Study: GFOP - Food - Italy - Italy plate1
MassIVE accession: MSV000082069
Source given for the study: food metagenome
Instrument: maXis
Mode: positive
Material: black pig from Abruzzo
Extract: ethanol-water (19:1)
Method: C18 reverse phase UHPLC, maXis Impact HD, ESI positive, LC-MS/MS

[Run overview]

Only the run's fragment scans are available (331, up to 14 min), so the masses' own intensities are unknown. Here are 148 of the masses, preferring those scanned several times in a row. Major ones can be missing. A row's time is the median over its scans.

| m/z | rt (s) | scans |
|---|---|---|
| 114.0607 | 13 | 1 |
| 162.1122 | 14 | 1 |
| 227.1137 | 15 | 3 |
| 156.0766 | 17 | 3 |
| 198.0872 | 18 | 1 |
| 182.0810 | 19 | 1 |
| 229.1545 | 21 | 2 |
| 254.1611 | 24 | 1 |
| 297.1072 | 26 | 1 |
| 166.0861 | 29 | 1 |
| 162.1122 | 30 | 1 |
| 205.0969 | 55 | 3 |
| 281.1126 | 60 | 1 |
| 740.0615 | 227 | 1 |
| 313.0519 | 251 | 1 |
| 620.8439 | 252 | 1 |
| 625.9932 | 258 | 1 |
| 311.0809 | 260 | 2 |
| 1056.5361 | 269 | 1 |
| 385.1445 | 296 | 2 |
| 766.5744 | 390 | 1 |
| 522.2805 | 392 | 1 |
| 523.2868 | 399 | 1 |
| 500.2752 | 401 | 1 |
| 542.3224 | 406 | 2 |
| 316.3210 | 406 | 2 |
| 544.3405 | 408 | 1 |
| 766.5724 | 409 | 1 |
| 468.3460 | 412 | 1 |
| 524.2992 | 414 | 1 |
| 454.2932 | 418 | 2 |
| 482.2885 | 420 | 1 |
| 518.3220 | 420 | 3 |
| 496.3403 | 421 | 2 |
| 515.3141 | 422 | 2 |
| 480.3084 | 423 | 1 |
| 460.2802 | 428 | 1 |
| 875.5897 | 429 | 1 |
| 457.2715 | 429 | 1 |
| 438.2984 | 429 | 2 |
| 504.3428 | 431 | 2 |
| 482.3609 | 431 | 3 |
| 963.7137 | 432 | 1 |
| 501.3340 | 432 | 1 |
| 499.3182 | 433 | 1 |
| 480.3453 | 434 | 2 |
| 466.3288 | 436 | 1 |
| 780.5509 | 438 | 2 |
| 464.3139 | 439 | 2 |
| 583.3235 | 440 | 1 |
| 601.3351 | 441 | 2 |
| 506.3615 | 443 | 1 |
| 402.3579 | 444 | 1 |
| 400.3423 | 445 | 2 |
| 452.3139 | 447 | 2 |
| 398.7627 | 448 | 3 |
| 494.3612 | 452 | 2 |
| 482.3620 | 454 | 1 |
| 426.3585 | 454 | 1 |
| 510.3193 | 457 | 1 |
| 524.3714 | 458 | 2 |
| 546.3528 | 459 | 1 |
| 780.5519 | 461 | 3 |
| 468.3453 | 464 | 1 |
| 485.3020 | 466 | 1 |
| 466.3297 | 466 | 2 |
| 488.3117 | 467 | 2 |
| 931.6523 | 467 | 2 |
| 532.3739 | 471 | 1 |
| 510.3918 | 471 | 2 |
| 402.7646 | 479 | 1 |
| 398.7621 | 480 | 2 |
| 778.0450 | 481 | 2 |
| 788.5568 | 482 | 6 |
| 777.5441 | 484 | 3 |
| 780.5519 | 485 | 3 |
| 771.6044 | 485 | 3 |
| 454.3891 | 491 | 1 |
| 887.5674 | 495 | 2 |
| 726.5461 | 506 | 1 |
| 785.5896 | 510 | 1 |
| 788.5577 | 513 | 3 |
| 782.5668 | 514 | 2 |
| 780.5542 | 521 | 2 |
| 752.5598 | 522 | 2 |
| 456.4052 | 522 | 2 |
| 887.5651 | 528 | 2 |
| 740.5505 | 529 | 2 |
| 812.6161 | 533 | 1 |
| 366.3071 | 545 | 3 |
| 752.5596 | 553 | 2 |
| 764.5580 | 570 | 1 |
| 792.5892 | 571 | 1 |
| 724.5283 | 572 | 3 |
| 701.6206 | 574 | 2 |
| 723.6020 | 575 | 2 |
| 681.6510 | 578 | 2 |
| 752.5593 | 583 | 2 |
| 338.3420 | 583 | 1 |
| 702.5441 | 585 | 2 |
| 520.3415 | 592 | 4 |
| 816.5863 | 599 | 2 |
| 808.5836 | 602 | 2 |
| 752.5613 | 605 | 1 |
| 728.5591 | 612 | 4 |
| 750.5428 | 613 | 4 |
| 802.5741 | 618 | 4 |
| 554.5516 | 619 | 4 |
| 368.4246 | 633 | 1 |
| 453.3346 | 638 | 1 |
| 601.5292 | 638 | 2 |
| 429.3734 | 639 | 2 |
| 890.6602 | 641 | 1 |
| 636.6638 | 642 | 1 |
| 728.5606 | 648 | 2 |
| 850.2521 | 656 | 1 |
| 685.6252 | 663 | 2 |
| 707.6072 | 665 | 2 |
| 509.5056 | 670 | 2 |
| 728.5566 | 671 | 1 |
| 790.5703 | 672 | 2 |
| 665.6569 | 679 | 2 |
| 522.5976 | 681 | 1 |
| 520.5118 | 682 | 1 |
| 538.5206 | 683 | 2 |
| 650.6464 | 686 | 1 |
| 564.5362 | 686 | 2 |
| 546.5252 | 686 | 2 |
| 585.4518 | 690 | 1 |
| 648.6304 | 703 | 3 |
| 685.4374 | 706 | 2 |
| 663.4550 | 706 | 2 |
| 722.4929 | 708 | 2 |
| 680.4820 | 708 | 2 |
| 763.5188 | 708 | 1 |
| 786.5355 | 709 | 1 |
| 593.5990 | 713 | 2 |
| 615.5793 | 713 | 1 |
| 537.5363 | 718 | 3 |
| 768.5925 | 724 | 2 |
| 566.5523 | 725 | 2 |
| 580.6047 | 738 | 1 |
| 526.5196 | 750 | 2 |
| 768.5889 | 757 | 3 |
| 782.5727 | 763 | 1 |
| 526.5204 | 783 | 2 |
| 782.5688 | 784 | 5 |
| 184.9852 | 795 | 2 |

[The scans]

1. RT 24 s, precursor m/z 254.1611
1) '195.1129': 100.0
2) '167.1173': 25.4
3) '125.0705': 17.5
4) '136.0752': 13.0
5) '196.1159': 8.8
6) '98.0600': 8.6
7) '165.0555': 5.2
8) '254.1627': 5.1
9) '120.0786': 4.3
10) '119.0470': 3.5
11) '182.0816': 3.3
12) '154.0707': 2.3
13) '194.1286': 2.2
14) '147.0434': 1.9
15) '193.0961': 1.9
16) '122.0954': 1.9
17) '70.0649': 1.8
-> [M+H]+ of C11H19N5O2; a weak lead is Verpacamide A, NC(N)=NCCCC1NC(=O)C2CCCN2C1=O or something close to it. Estimated probability 0.70.
Peak formulas, by exact mass: 98.0600 C5H8NO+; 125.0705 C6H9N2O+; 136.0752 C8H10NO+; 167.1173 C9H15N2O+; 195.1129 C10H15N2O2+; 254.1627 precursor

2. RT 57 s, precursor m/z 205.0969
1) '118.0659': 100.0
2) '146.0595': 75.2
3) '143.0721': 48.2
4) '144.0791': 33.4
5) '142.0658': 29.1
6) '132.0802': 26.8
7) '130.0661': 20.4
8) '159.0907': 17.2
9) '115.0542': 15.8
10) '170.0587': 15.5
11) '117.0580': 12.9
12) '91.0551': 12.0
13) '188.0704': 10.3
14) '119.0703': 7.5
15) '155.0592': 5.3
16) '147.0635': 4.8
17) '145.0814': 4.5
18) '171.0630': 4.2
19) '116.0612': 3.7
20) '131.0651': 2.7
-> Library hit: Tryptophan; C11H12N2O2; [M+H]+; c12ccccc1c(CC(N)C(=O)O)c[nH]2.
Peak formulas, by exact mass: 91.0551 C7H7+; 115.0542 C9H7+; 117.0580 C8H7N+•; 118.0659 C8H8N+; 130.0661 C9H8N+ indolylmethyl (quinolinium); 132.0802 C9H10N+; 142.0658 C10H8N+; 143.0721 C10H9N+•; 146.0595 C9H8NO+; 159.0907 C10H11N2+ tryptophan immonium; 188.0704 C11H10NO2+

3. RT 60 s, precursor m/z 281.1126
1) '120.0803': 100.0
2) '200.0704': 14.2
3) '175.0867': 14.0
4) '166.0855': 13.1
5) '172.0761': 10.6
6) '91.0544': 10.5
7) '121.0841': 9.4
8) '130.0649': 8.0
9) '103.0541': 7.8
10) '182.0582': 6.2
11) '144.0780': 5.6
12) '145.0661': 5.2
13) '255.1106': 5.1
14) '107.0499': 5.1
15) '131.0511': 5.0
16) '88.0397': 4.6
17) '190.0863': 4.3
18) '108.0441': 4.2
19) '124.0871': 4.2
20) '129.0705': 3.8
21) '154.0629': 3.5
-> [M+H]+ of C13H16N2O5. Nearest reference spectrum Asp-Phe, NC(CC(=O)O)C(=O)NC(Cc1ccccc1)C(=O)O; the fit is partial, so an isomer is as likely.
Peak formulas, by exact mass: 88.0397 C3H6NO2+; 91.0544 C7H7+; 103.0541 C8H7+; 107.0499 C7H7O+; 120.0803 C8H10N+; 129.0705 C10H9+; 130.0649 C9H8N+; 166.0855 C9H12NO2+; 172.0761 C11H10NO+; 175.0867 C10H11N2O+; 190.0863 C11H12NO2+; 200.0704 C12H10NO2+

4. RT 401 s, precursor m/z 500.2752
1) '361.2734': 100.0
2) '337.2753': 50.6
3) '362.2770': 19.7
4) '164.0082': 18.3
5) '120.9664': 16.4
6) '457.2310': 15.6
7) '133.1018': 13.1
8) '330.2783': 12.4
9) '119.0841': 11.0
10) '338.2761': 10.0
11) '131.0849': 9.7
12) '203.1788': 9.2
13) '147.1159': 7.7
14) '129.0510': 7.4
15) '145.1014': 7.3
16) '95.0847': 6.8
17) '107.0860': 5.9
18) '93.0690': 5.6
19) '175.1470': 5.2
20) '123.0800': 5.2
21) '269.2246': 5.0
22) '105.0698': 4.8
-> Tentatively the lipid LPE 18:2 (C23H44NO7P, [M+Na]+). Estimated probability 0.58.
Peak formulas, by exact mass: 93.0690 C7H9+; 95.0847 C7H11+; 105.0698 C8H9+; 107.0860 C8H11+; 123.0800 C8H11O+; 131.0849 C10H11+; 133.1018 C10H13+; 145.1014 C11H13+; 147.1159 C11H15+; 164.0082 C2H8NNaO4P+; 203.1788 C15H23+; 337.2753 C21H37O3+; 457.2310 C21H39NaO7P+

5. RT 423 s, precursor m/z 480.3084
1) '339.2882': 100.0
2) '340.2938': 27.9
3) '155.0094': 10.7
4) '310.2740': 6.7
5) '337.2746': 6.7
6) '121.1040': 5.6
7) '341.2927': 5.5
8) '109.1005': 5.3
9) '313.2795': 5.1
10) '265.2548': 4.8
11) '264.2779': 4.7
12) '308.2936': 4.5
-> [M+H]+ of LPE 18:1, C23H46NO7P (rule-based lipid annotation).
Peak formulas, by exact mass: 109.1005 C8H13+; 308.2936 C20H38NO+; 310.2740 C19H36NO2+; 337.2746 C21H37O3+; 339.2882 C21H39O3+

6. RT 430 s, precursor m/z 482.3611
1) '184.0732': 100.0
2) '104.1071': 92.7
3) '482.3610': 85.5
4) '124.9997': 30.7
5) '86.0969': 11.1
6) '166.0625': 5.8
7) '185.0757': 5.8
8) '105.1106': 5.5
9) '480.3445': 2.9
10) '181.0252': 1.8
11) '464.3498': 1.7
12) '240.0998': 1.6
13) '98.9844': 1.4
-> [M+H]+ of LPC O-16:0, C24H52NO6P; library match, given at the level the spectrum supports.
Peak formulas, by exact mass: 86.0969 C5H12N+; 98.9844 H4O4P+; 104.1071 C5H14NO+; 124.9997 C2H6O4P+; 166.0625 C5H13NO3P+; 482.3610 precursor

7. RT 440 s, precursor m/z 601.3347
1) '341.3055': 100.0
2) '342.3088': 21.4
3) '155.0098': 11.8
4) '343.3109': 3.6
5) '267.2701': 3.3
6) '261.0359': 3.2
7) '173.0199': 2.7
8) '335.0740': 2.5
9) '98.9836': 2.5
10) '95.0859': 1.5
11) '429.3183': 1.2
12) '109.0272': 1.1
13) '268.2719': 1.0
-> Likely the lipid LPI 18:0 (C27H53O12P, [M+H]+). Estimated probability 0.78.
Peak formulas, by exact mass: 155.0098 C3H8O5P+; 341.3055 C21H41O3+

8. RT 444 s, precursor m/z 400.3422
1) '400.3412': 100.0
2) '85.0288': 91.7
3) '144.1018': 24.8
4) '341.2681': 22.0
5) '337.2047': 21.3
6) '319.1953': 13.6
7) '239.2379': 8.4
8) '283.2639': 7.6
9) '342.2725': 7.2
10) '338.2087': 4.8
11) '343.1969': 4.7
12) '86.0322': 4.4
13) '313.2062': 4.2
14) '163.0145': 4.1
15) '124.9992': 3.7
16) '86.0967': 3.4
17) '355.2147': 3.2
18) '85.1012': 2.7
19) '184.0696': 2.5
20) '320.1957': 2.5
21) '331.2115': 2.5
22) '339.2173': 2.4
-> acylcarnitine; CAR 16:0; C23H45NO4; [M+H]+. Branching and the place of the chain on the backbone are not determined.
Peak formulas, by exact mass: 85.0288 C4H5O2+; 144.1018 C7H14NO2+; 239.2379 C16H31O+; 283.2639 C18H35O2+; 341.2681 C20H37O4+; 400.3412 precursor

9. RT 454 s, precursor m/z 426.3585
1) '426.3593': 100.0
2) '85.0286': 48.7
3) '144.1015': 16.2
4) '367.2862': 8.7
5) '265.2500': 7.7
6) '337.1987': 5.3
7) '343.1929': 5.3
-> Fragments are those of a acylcarnitine. Mass fits CAR 18:1, C25H47NO4, as [M+H]+. The chain is known only by its carbons and double bonds.
Peak formulas, by exact mass: 85.0286 C4H5O2+; 144.1015 C7H14NO2+; 367.2862 C22H39O4+; 426.3593 precursor

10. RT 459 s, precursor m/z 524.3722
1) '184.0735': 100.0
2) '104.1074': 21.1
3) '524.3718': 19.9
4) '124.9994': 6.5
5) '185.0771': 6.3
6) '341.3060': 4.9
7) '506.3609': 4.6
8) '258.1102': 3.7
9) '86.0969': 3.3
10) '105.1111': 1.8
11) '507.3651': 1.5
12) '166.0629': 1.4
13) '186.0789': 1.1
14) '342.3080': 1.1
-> Level 3: LPC 18:0 | C26H54NO7P | [M+H]+.
Peak formulas, by exact mass: 104.1074 C5H14NO+; 124.9994 C2H6O4P+; 341.3060 C21H41O3+; 506.3609 C26H53NO6P+; 524.3718 precursor

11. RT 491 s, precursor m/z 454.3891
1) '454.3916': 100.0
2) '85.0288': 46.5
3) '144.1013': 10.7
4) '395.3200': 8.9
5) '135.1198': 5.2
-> Tentatively the lipid CAR 20:1 (C27H52NO4, [M]+). Estimated probability 0.60.
Peak formulas, by exact mass: 85.0288 C4H5O2+; 144.1013 C7H14NO2+; 454.3916 precursor

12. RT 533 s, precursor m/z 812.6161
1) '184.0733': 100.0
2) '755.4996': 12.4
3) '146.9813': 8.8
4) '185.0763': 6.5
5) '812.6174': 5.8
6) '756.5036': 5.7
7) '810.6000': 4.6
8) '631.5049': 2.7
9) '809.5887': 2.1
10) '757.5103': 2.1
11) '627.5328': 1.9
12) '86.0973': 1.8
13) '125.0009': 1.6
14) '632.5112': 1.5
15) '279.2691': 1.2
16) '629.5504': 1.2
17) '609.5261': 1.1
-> Tentatively the lipid PC 38:3 (C46H86NO8P, [M+H]+). The call may need more than this one scan. Estimated probability 0.55.

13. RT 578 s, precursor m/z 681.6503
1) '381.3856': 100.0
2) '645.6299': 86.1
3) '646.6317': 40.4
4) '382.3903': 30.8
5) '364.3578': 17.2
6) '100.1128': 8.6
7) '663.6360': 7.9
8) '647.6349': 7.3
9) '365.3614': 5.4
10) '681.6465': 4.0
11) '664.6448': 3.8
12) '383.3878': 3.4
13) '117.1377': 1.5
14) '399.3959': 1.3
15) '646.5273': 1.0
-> [M+H]+ of C42H84N2O4; a weak lead is CCCCCCC(O)CCCCCCCCCCC(=O)NCCCCCCNC(=O)CCCCCCCCCCC(O)CCCCCC or something close to it. Estimated probability 0.51. Class: Fatty Acyls.
Peak formulas, by exact mass: 100.1128 C6H14N+; 364.3578 C24H46NO+; 381.3856 C24H49N2O+; 645.6299 C42H81N2O2+; 681.6465 precursor

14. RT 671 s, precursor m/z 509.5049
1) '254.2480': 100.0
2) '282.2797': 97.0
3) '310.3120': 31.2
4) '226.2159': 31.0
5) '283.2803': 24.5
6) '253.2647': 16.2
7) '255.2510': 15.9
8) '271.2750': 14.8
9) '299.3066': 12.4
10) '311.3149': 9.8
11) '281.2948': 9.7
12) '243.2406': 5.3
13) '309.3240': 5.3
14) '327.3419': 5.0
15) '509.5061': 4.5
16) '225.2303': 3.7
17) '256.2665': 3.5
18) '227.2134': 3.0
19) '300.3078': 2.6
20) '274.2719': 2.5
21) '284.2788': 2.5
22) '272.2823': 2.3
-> [M+H]+ of C32H64N2O2; a weak lead is N-[2-(tetradecanoylamino)ethyl]hexadecanamide, CCCCCCCCCCCCCCCC(=O)NCCNC(=O)CCCCCCCCCCCCC or something close to it. Estimated probability 0.50. Class: Fatty Acyls.
Peak formulas, by exact mass: 226.2159 C14H28NO+; 253.2647 C16H33N2+; 254.2480 C16H32NO+; 271.2750 C16H35N2O+; 281.2948 C18H37N2+; 282.2797 C18H36NO+; 299.3066 C18H39N2O+; 310.3120 C20H40NO+; 509.5061 precursor

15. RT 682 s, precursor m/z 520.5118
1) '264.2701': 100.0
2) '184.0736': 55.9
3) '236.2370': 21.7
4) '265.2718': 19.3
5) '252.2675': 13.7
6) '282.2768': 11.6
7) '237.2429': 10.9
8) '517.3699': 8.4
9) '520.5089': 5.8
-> Cer 18:1;O2/16:0, C34H67NO3, [M+H-H2O]+; ceramide by its class-specific fragments.
Peak formulas, by exact mass: 236.2370 C16H30N+; 252.2675 C17H34N+; 264.2701 C18H34N+; 520.5089 precursor

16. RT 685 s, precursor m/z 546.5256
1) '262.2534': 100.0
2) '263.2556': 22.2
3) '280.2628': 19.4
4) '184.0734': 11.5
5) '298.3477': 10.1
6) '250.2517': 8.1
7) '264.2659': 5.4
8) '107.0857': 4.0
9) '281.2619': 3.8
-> Tentatively the lipid Cer 36:2;O2 (C36H69NO3, [M+H-H2O]+). Estimated probability 0.61.
Peak formulas, by exact mass: 250.2517 C17H32N+; 262.2534 C18H32N+; 280.2628 C18H34NO+; 298.3477 C20H44N+

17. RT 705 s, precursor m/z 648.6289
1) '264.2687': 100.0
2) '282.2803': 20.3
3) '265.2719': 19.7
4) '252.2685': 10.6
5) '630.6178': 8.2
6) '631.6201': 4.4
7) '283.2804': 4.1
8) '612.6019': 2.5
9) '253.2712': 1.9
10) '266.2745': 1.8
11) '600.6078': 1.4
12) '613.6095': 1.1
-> Fragments are those of a ceramide. Mass fits Cer 18:1;O2/24:1, C42H81NO3, as [M+H]+.
Peak formulas, by exact mass: 252.2685 C17H34N+; 264.2687 C18H34N+; 282.2803 C18H36NO+; 630.6178 C42H80NO2+

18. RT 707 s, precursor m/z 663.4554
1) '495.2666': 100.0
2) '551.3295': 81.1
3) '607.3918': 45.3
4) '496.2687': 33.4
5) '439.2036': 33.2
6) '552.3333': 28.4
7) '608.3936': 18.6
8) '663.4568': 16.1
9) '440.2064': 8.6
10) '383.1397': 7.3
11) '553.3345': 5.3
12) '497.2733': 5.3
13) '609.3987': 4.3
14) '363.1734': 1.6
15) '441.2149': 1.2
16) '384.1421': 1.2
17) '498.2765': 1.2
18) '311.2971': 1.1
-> [M+H]+, C42H63O4P, C(C)(C)(C)c1cc(C(C)(C)C)ccc1OP(=O)(Oc1ccc(C(C)(C)C)cc1C(C)(C)C)Oc1ccc(C(C)(C)C)cc1C(C)(C)C, Tris(2,4-di-tert-butylphenyl)phosphate [level 2]. (Organic acids and derivatives > Organic phosphoric acids and derivatives).
Peak formulas, by exact mass: 383.1397 C22H24O4P+; 439.2036 C26H32O4P+; 495.2666 C30H40O4P+; 551.3295 C34H48O4P+; 607.3918 C38H56O4P+; 663.4568 precursor

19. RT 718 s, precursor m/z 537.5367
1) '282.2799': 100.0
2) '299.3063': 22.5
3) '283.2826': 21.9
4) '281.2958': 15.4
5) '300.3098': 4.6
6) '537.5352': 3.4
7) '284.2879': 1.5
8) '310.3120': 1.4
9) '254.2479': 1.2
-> [M+H]+ of C34H68N2O2; a weak lead is N-[2-(hexadecanoylamino)ethyl]hexadecanamide, CCCCCCCCCCCCCCCC(=O)NCCNC(=O)CCCCCCCCCCCCCCC or something close to it. Estimated probability 0.68. Class: Fatty Acyls.
Peak formulas, by exact mass: 281.2958 C18H37N2+; 282.2799 C18H36NO+; 299.3063 C18H39N2O+; 537.5352 precursor

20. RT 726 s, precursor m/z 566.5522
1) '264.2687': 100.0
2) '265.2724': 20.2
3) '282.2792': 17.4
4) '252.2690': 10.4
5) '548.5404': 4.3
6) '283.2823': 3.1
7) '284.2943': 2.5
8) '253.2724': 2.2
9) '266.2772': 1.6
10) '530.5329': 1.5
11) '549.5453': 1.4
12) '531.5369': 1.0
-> Fragments are those of a ceramide. Mass fits Cer 18:1;O2/18:0, C36H71NO3, as [M+H]+.
Peak formulas, by exact mass: 252.2690 C17H34N+; 264.2687 C18H34N+; 282.2792 C18H36NO+; 548.5404 C36H70NO2+

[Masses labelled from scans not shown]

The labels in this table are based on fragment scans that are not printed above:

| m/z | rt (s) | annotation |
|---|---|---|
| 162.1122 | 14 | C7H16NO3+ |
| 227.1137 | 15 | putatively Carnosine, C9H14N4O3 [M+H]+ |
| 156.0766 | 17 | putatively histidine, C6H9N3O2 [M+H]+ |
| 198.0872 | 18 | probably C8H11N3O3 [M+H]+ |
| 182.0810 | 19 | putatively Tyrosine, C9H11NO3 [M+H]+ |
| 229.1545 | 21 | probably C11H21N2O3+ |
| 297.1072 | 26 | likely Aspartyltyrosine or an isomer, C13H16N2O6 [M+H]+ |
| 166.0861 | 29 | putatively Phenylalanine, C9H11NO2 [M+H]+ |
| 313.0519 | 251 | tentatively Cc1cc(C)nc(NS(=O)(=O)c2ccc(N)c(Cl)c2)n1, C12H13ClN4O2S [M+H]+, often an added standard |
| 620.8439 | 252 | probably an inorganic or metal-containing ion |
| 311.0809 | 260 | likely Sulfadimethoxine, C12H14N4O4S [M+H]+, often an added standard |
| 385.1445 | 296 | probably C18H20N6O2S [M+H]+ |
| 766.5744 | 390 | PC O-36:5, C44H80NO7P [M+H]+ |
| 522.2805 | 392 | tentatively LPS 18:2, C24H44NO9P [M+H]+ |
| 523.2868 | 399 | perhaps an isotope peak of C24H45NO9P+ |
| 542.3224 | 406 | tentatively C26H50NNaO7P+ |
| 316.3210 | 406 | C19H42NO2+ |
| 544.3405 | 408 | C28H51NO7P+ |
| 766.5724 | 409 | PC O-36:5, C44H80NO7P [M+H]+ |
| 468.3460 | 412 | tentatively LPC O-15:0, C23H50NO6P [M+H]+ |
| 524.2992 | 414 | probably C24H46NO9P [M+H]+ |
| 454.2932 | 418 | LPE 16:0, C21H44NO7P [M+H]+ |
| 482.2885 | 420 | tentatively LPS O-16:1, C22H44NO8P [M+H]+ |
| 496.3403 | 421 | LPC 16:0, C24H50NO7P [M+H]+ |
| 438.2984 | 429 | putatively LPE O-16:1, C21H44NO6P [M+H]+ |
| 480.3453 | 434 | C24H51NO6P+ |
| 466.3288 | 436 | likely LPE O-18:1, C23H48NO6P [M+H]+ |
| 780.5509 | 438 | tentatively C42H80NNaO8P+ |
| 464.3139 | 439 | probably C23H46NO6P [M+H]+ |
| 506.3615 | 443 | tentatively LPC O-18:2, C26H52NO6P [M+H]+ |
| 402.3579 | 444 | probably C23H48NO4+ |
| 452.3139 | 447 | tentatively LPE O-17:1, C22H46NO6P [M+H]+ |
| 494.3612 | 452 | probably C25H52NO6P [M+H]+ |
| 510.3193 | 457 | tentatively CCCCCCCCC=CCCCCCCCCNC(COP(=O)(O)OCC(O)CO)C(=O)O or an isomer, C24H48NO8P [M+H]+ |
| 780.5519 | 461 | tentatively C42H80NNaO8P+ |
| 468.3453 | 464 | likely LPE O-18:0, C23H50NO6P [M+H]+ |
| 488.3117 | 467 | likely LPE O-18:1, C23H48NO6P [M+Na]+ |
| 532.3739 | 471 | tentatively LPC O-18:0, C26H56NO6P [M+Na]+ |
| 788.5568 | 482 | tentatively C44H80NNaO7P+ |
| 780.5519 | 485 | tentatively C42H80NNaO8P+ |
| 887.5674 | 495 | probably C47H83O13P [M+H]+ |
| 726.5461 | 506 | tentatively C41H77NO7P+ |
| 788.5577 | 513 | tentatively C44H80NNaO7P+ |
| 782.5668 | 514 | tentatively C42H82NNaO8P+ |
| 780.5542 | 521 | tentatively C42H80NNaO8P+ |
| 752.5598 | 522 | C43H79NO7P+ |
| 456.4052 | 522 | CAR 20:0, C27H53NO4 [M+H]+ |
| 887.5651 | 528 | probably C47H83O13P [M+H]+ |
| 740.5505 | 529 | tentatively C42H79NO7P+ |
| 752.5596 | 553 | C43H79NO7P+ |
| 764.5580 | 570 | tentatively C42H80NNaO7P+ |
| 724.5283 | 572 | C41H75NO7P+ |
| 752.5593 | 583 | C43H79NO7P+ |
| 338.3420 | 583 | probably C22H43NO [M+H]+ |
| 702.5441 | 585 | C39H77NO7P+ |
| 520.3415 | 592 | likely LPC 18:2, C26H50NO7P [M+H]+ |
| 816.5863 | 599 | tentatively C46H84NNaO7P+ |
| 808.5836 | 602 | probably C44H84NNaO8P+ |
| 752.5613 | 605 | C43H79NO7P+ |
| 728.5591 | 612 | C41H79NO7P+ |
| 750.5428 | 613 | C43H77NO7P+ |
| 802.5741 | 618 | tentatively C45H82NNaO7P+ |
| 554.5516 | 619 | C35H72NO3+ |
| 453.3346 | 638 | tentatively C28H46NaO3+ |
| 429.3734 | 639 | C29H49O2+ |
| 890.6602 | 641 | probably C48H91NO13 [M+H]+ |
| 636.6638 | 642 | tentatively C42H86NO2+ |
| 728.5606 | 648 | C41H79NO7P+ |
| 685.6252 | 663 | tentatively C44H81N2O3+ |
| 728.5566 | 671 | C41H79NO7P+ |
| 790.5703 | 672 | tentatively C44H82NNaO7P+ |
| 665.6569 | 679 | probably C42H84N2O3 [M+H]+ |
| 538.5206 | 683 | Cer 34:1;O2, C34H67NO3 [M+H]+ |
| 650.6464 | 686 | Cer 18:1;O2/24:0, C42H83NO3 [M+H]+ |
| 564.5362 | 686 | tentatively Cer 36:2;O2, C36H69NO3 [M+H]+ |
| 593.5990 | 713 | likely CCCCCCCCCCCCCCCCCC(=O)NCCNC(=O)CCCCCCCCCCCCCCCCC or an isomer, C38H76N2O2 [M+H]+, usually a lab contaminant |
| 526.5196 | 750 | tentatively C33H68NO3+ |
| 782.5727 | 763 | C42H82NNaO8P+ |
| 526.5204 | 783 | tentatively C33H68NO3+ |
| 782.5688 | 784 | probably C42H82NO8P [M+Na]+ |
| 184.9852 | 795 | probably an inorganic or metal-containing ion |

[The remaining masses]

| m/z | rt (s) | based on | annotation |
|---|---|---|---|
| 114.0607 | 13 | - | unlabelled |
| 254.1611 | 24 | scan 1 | tentatively Verpacamide A or an isomer, C11H19N5O2 [M+H]+ |
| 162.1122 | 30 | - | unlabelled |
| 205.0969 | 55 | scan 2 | putatively Tryptophan, C11H12N2O2 [M+H]+ |
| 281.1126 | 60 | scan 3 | tentatively Asp-Phe or an isomer, C13H16N2O5 [M+H]+ |
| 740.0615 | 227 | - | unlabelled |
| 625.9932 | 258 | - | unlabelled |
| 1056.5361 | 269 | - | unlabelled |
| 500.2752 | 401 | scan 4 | tentatively LPE 18:2, C23H44NO7P [M+Na]+ |
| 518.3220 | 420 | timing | probably [M+Na]+ of the molecule that gives 496.3403 (LPC 16:0) |
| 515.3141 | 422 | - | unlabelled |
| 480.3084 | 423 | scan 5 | LPE 18:1, C23H46NO7P [M+H]+ |
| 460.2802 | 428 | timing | probably [M+Na]+ of the molecule that gives 438.2984 (putatively LPE O-16:1) |
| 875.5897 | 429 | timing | probably [2M+H]+ of the molecule that gives 438.2984 (putatively LPE O-16:1) |
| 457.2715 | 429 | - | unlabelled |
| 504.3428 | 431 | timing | probably [M+Na]+ of the molecule that gives 482.3609 (putatively LPC O-16:0) |
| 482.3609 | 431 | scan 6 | putatively LPC O-16:0, C24H52NO6P [M+H]+ |
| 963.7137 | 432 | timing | probably [2M+H]+ of the molecule that gives 482.3609 (putatively LPC O-16:0) |
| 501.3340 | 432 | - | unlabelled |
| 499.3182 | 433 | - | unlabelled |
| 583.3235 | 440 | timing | probably [M+H-H2O]+ of the molecule that gives 601.3351 (likely LPI 18:0) |
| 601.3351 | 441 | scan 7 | likely LPI 18:0, C27H53O12P [M+H]+ |
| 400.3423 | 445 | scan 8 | CAR 16:0, C23H45NO4 [M+H]+ |
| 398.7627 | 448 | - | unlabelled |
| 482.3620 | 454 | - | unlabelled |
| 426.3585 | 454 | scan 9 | CAR 18:1, C25H47NO4 [M+H]+ |
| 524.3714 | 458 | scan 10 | LPC 18:0, C26H54NO7P [M+H]+ |
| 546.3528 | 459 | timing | probably [M+Na]+ of the molecule that gives 524.3714 (LPC 18:0) |
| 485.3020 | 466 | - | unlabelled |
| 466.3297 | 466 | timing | probably [M+H]+ of the molecule that gives 488.3117 (likely LPE O-18:1) |
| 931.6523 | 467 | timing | probably [2M+H]+ of the molecule that gives 488.3117 (likely LPE O-18:1) |
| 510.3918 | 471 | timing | probably [M+H]+ of the molecule that gives 532.3739 (tentatively LPC O-18:0) |
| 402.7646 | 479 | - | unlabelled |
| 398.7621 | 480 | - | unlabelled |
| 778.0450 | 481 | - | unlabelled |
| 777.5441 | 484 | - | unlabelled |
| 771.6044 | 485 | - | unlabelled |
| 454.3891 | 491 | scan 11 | tentatively CAR 20:1, C27H52NO4 [M]+ |
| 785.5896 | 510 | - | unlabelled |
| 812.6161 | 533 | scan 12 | tentatively PC 38:3, C46H86NO8P [M+H]+ |
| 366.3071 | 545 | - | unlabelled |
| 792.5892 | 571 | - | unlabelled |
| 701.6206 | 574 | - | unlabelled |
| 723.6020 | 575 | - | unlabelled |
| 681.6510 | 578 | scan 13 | tentatively CCCCCCC(O)CCCCCCCCCCC(=O)NCCCCCCNC(=O)CCCCCCCCCCC(O)CCCCCC or an isomer, C42H84N2O4 [M+H]+, usually a lab contaminant |
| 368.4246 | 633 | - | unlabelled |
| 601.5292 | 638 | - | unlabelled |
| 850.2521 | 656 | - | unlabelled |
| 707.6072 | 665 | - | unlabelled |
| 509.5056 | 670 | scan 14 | tentatively N-[2-(tetradecanoylamino)ethyl]hexadecanamide or an isomer, C32H64N2O2 [M+H]+, usually a lab contaminant |
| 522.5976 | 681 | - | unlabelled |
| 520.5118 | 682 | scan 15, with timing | probably [M+H-H2O]+ of the molecule that gives 538.5206 (Cer 34:1;O2) |
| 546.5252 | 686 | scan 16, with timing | probably [M+H-H2O]+ of the molecule that gives 564.5362 (tentatively Cer 36:2;O2) |
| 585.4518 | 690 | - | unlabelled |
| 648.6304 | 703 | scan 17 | Cer 18:1;O2/24:1, C42H81NO3 [M+H]+ |
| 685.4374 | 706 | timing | probably [M+Na]+ of the molecule that gives 663.4550 (putatively Tris(2,4-di-tert-butylphenyl)phosphate), usually a lab contaminant |
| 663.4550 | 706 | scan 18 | putatively Tris(2,4-di-tert-butylphenyl)phosphate, C42H63O4P [M+H]+, usually a lab contaminant |
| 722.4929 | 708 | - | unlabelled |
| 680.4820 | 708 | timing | probably [M+NH4]+ of the molecule that gives 663.4550 (putatively Tris(2,4-di-tert-butylphenyl)phosphate), usually a lab contaminant |
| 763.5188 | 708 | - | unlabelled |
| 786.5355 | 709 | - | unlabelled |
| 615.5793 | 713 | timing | probably [M+Na]+ of the molecule that gives 593.5990 (C38H76N2O2), usually a lab contaminant |
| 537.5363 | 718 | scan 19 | tentatively N-[2-(hexadecanoylamino)ethyl]hexadecanamide or an isomer, C34H68N2O2 [M+H]+, usually a lab contaminant |
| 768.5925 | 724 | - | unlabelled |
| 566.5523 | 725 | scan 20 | Cer 18:1;O2/18:0, C36H71NO3 [M+H]+ |
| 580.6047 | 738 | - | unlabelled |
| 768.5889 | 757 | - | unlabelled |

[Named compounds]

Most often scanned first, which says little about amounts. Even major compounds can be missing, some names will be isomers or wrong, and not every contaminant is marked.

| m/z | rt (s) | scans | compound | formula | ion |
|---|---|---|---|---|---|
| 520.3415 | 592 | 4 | likely LPC 18:2 | C26H50NO7P | [M+H]+ |
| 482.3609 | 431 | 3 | putatively LPC O-16:0 | C24H52NO6P | [M+H]+ |
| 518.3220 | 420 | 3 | LPC 16:0 | C24H50NO7P | probably [M+Na]+ |
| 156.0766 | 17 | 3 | putatively histidine | C6H9N3O2 | [M+H]+ |
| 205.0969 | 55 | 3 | putatively Tryptophan | C11H12N2O2 | [M+H]+ |
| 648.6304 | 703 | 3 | Cer 18:1;O2/24:1 | C42H81NO3 | [M+H]+ |
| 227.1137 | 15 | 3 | putatively Carnosine | C9H14N4O3 | [M+H]+ |
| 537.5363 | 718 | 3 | tentatively N-[2-(hexadecanoylamino)ethyl]hexadecanamide or an isomer, usually a lab contaminant | C34H68N2O2 | [M+H]+ |
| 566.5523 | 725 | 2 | Cer 18:1;O2/18:0 | C36H71NO3 | [M+H]+ |
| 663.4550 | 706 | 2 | putatively Tris(2,4-di-tert-butylphenyl)phosphate, usually a lab contaminant | C42H63O4P | [M+H]+ |
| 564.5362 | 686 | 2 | tentatively Cer 36:2;O2 | C36H69NO3 | [M+H]+ |
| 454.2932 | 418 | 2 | LPE 16:0 | C21H44NO7P | [M+H]+ |
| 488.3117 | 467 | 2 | likely LPE O-18:1 | C23H48NO6P | [M+Na]+ |
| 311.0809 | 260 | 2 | likely Sulfadimethoxine, often an added standard | C12H14N4O4S | [M+H]+ |
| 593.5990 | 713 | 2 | likely CCCCCCCCCCCCCCCCCC(=O)NCCNC(=O)CCCCCCCCCCCCCCCCC or an isomer, usually a lab contaminant | C38H76N2O2 | [M+H]+ |
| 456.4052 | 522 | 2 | CAR 20:0 | C27H53NO4 | [M+H]+ |
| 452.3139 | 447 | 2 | tentatively LPE O-17:1 | C22H46NO6P | [M+H]+ |
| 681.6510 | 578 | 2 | tentatively CCCCCCC(O)CCCCCCCCCCC(=O)NCCCCCCNC(=O)CCCCCCCCCCC(O)CCCCCC or an isomer, usually a lab contaminant | C42H84N2O4 | [M+H]+ |
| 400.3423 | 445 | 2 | CAR 16:0 | C23H45NO4 | [M+H]+ |
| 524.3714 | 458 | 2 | LPC 18:0 | C26H54NO7P | [M+H]+ |
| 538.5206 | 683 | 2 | Cer 34:1;O2 | C34H67NO3 | [M+H]+ |
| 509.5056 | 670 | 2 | tentatively N-[2-(tetradecanoylamino)ethyl]hexadecanamide or an isomer, usually a lab contaminant | C32H64N2O2 | [M+H]+ |
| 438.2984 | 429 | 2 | putatively LPE O-16:1 | C21H44NO6P | [M+H]+ |
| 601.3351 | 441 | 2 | likely LPI 18:0 | C27H53O12P | [M+H]+ |
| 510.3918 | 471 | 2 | tentatively LPC O-18:0 | C26H56NO6P | probably [M+H]+ |
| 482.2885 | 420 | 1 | tentatively LPS O-16:1 | C22H44NO8P | [M+H]+ |
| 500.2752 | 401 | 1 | tentatively LPE 18:2 | C23H44NO7P | [M+Na]+ |
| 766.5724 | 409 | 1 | PC O-36:5 | C44H80NO7P | [M+H]+ |
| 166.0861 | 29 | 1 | putatively Phenylalanine | C9H11NO2 | [M+H]+ |
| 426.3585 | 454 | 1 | CAR 18:1 | C25H47NO4 | [M+H]+ |
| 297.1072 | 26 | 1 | likely Aspartyltyrosine or an isomer | C13H16N2O6 | [M+H]+ |
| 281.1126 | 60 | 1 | tentatively Asp-Phe or an isomer | C13H16N2O5 | [M+H]+ |
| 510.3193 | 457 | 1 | tentatively CCCCCCCCC=CCCCCCCCCNC(COP(=O)(O)OCC(O)CO)C(=O)O or an isomer | C24H48NO8P | [M+H]+ |
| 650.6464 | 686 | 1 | Cer 18:1;O2/24:0 | C42H83NO3 | [M+H]+ |
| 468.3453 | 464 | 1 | likely LPE O-18:0 | C23H50NO6P | [M+H]+ |
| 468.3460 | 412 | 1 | tentatively LPC O-15:0 | C23H50NO6P | [M+H]+ |
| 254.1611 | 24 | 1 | tentatively Verpacamide A or an isomer | C11H19N5O2 | [M+H]+ |
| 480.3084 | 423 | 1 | LPE 18:1 | C23H46NO7P | [M+H]+ |
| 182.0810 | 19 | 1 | putatively Tyrosine | C9H11NO3 | [M+H]+ |
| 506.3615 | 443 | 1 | tentatively LPC O-18:2 | C26H52NO6P | [M+H]+ |
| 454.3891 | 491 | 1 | tentatively CAR 20:1 | C27H52NO4 | [M]+ |
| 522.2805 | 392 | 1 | tentatively LPS 18:2 | C24H44NO9P | [M+H]+ |
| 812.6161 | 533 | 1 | tentatively PC 38:3 | C46H86NO8P | [M+H]+ |
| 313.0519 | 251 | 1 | tentatively Cc1cc(C)nc(NS(=O)(=O)c2ccc(N)c(Cl)c2)n1, often an added standard | C12H13ClN4O2S | [M+H]+ |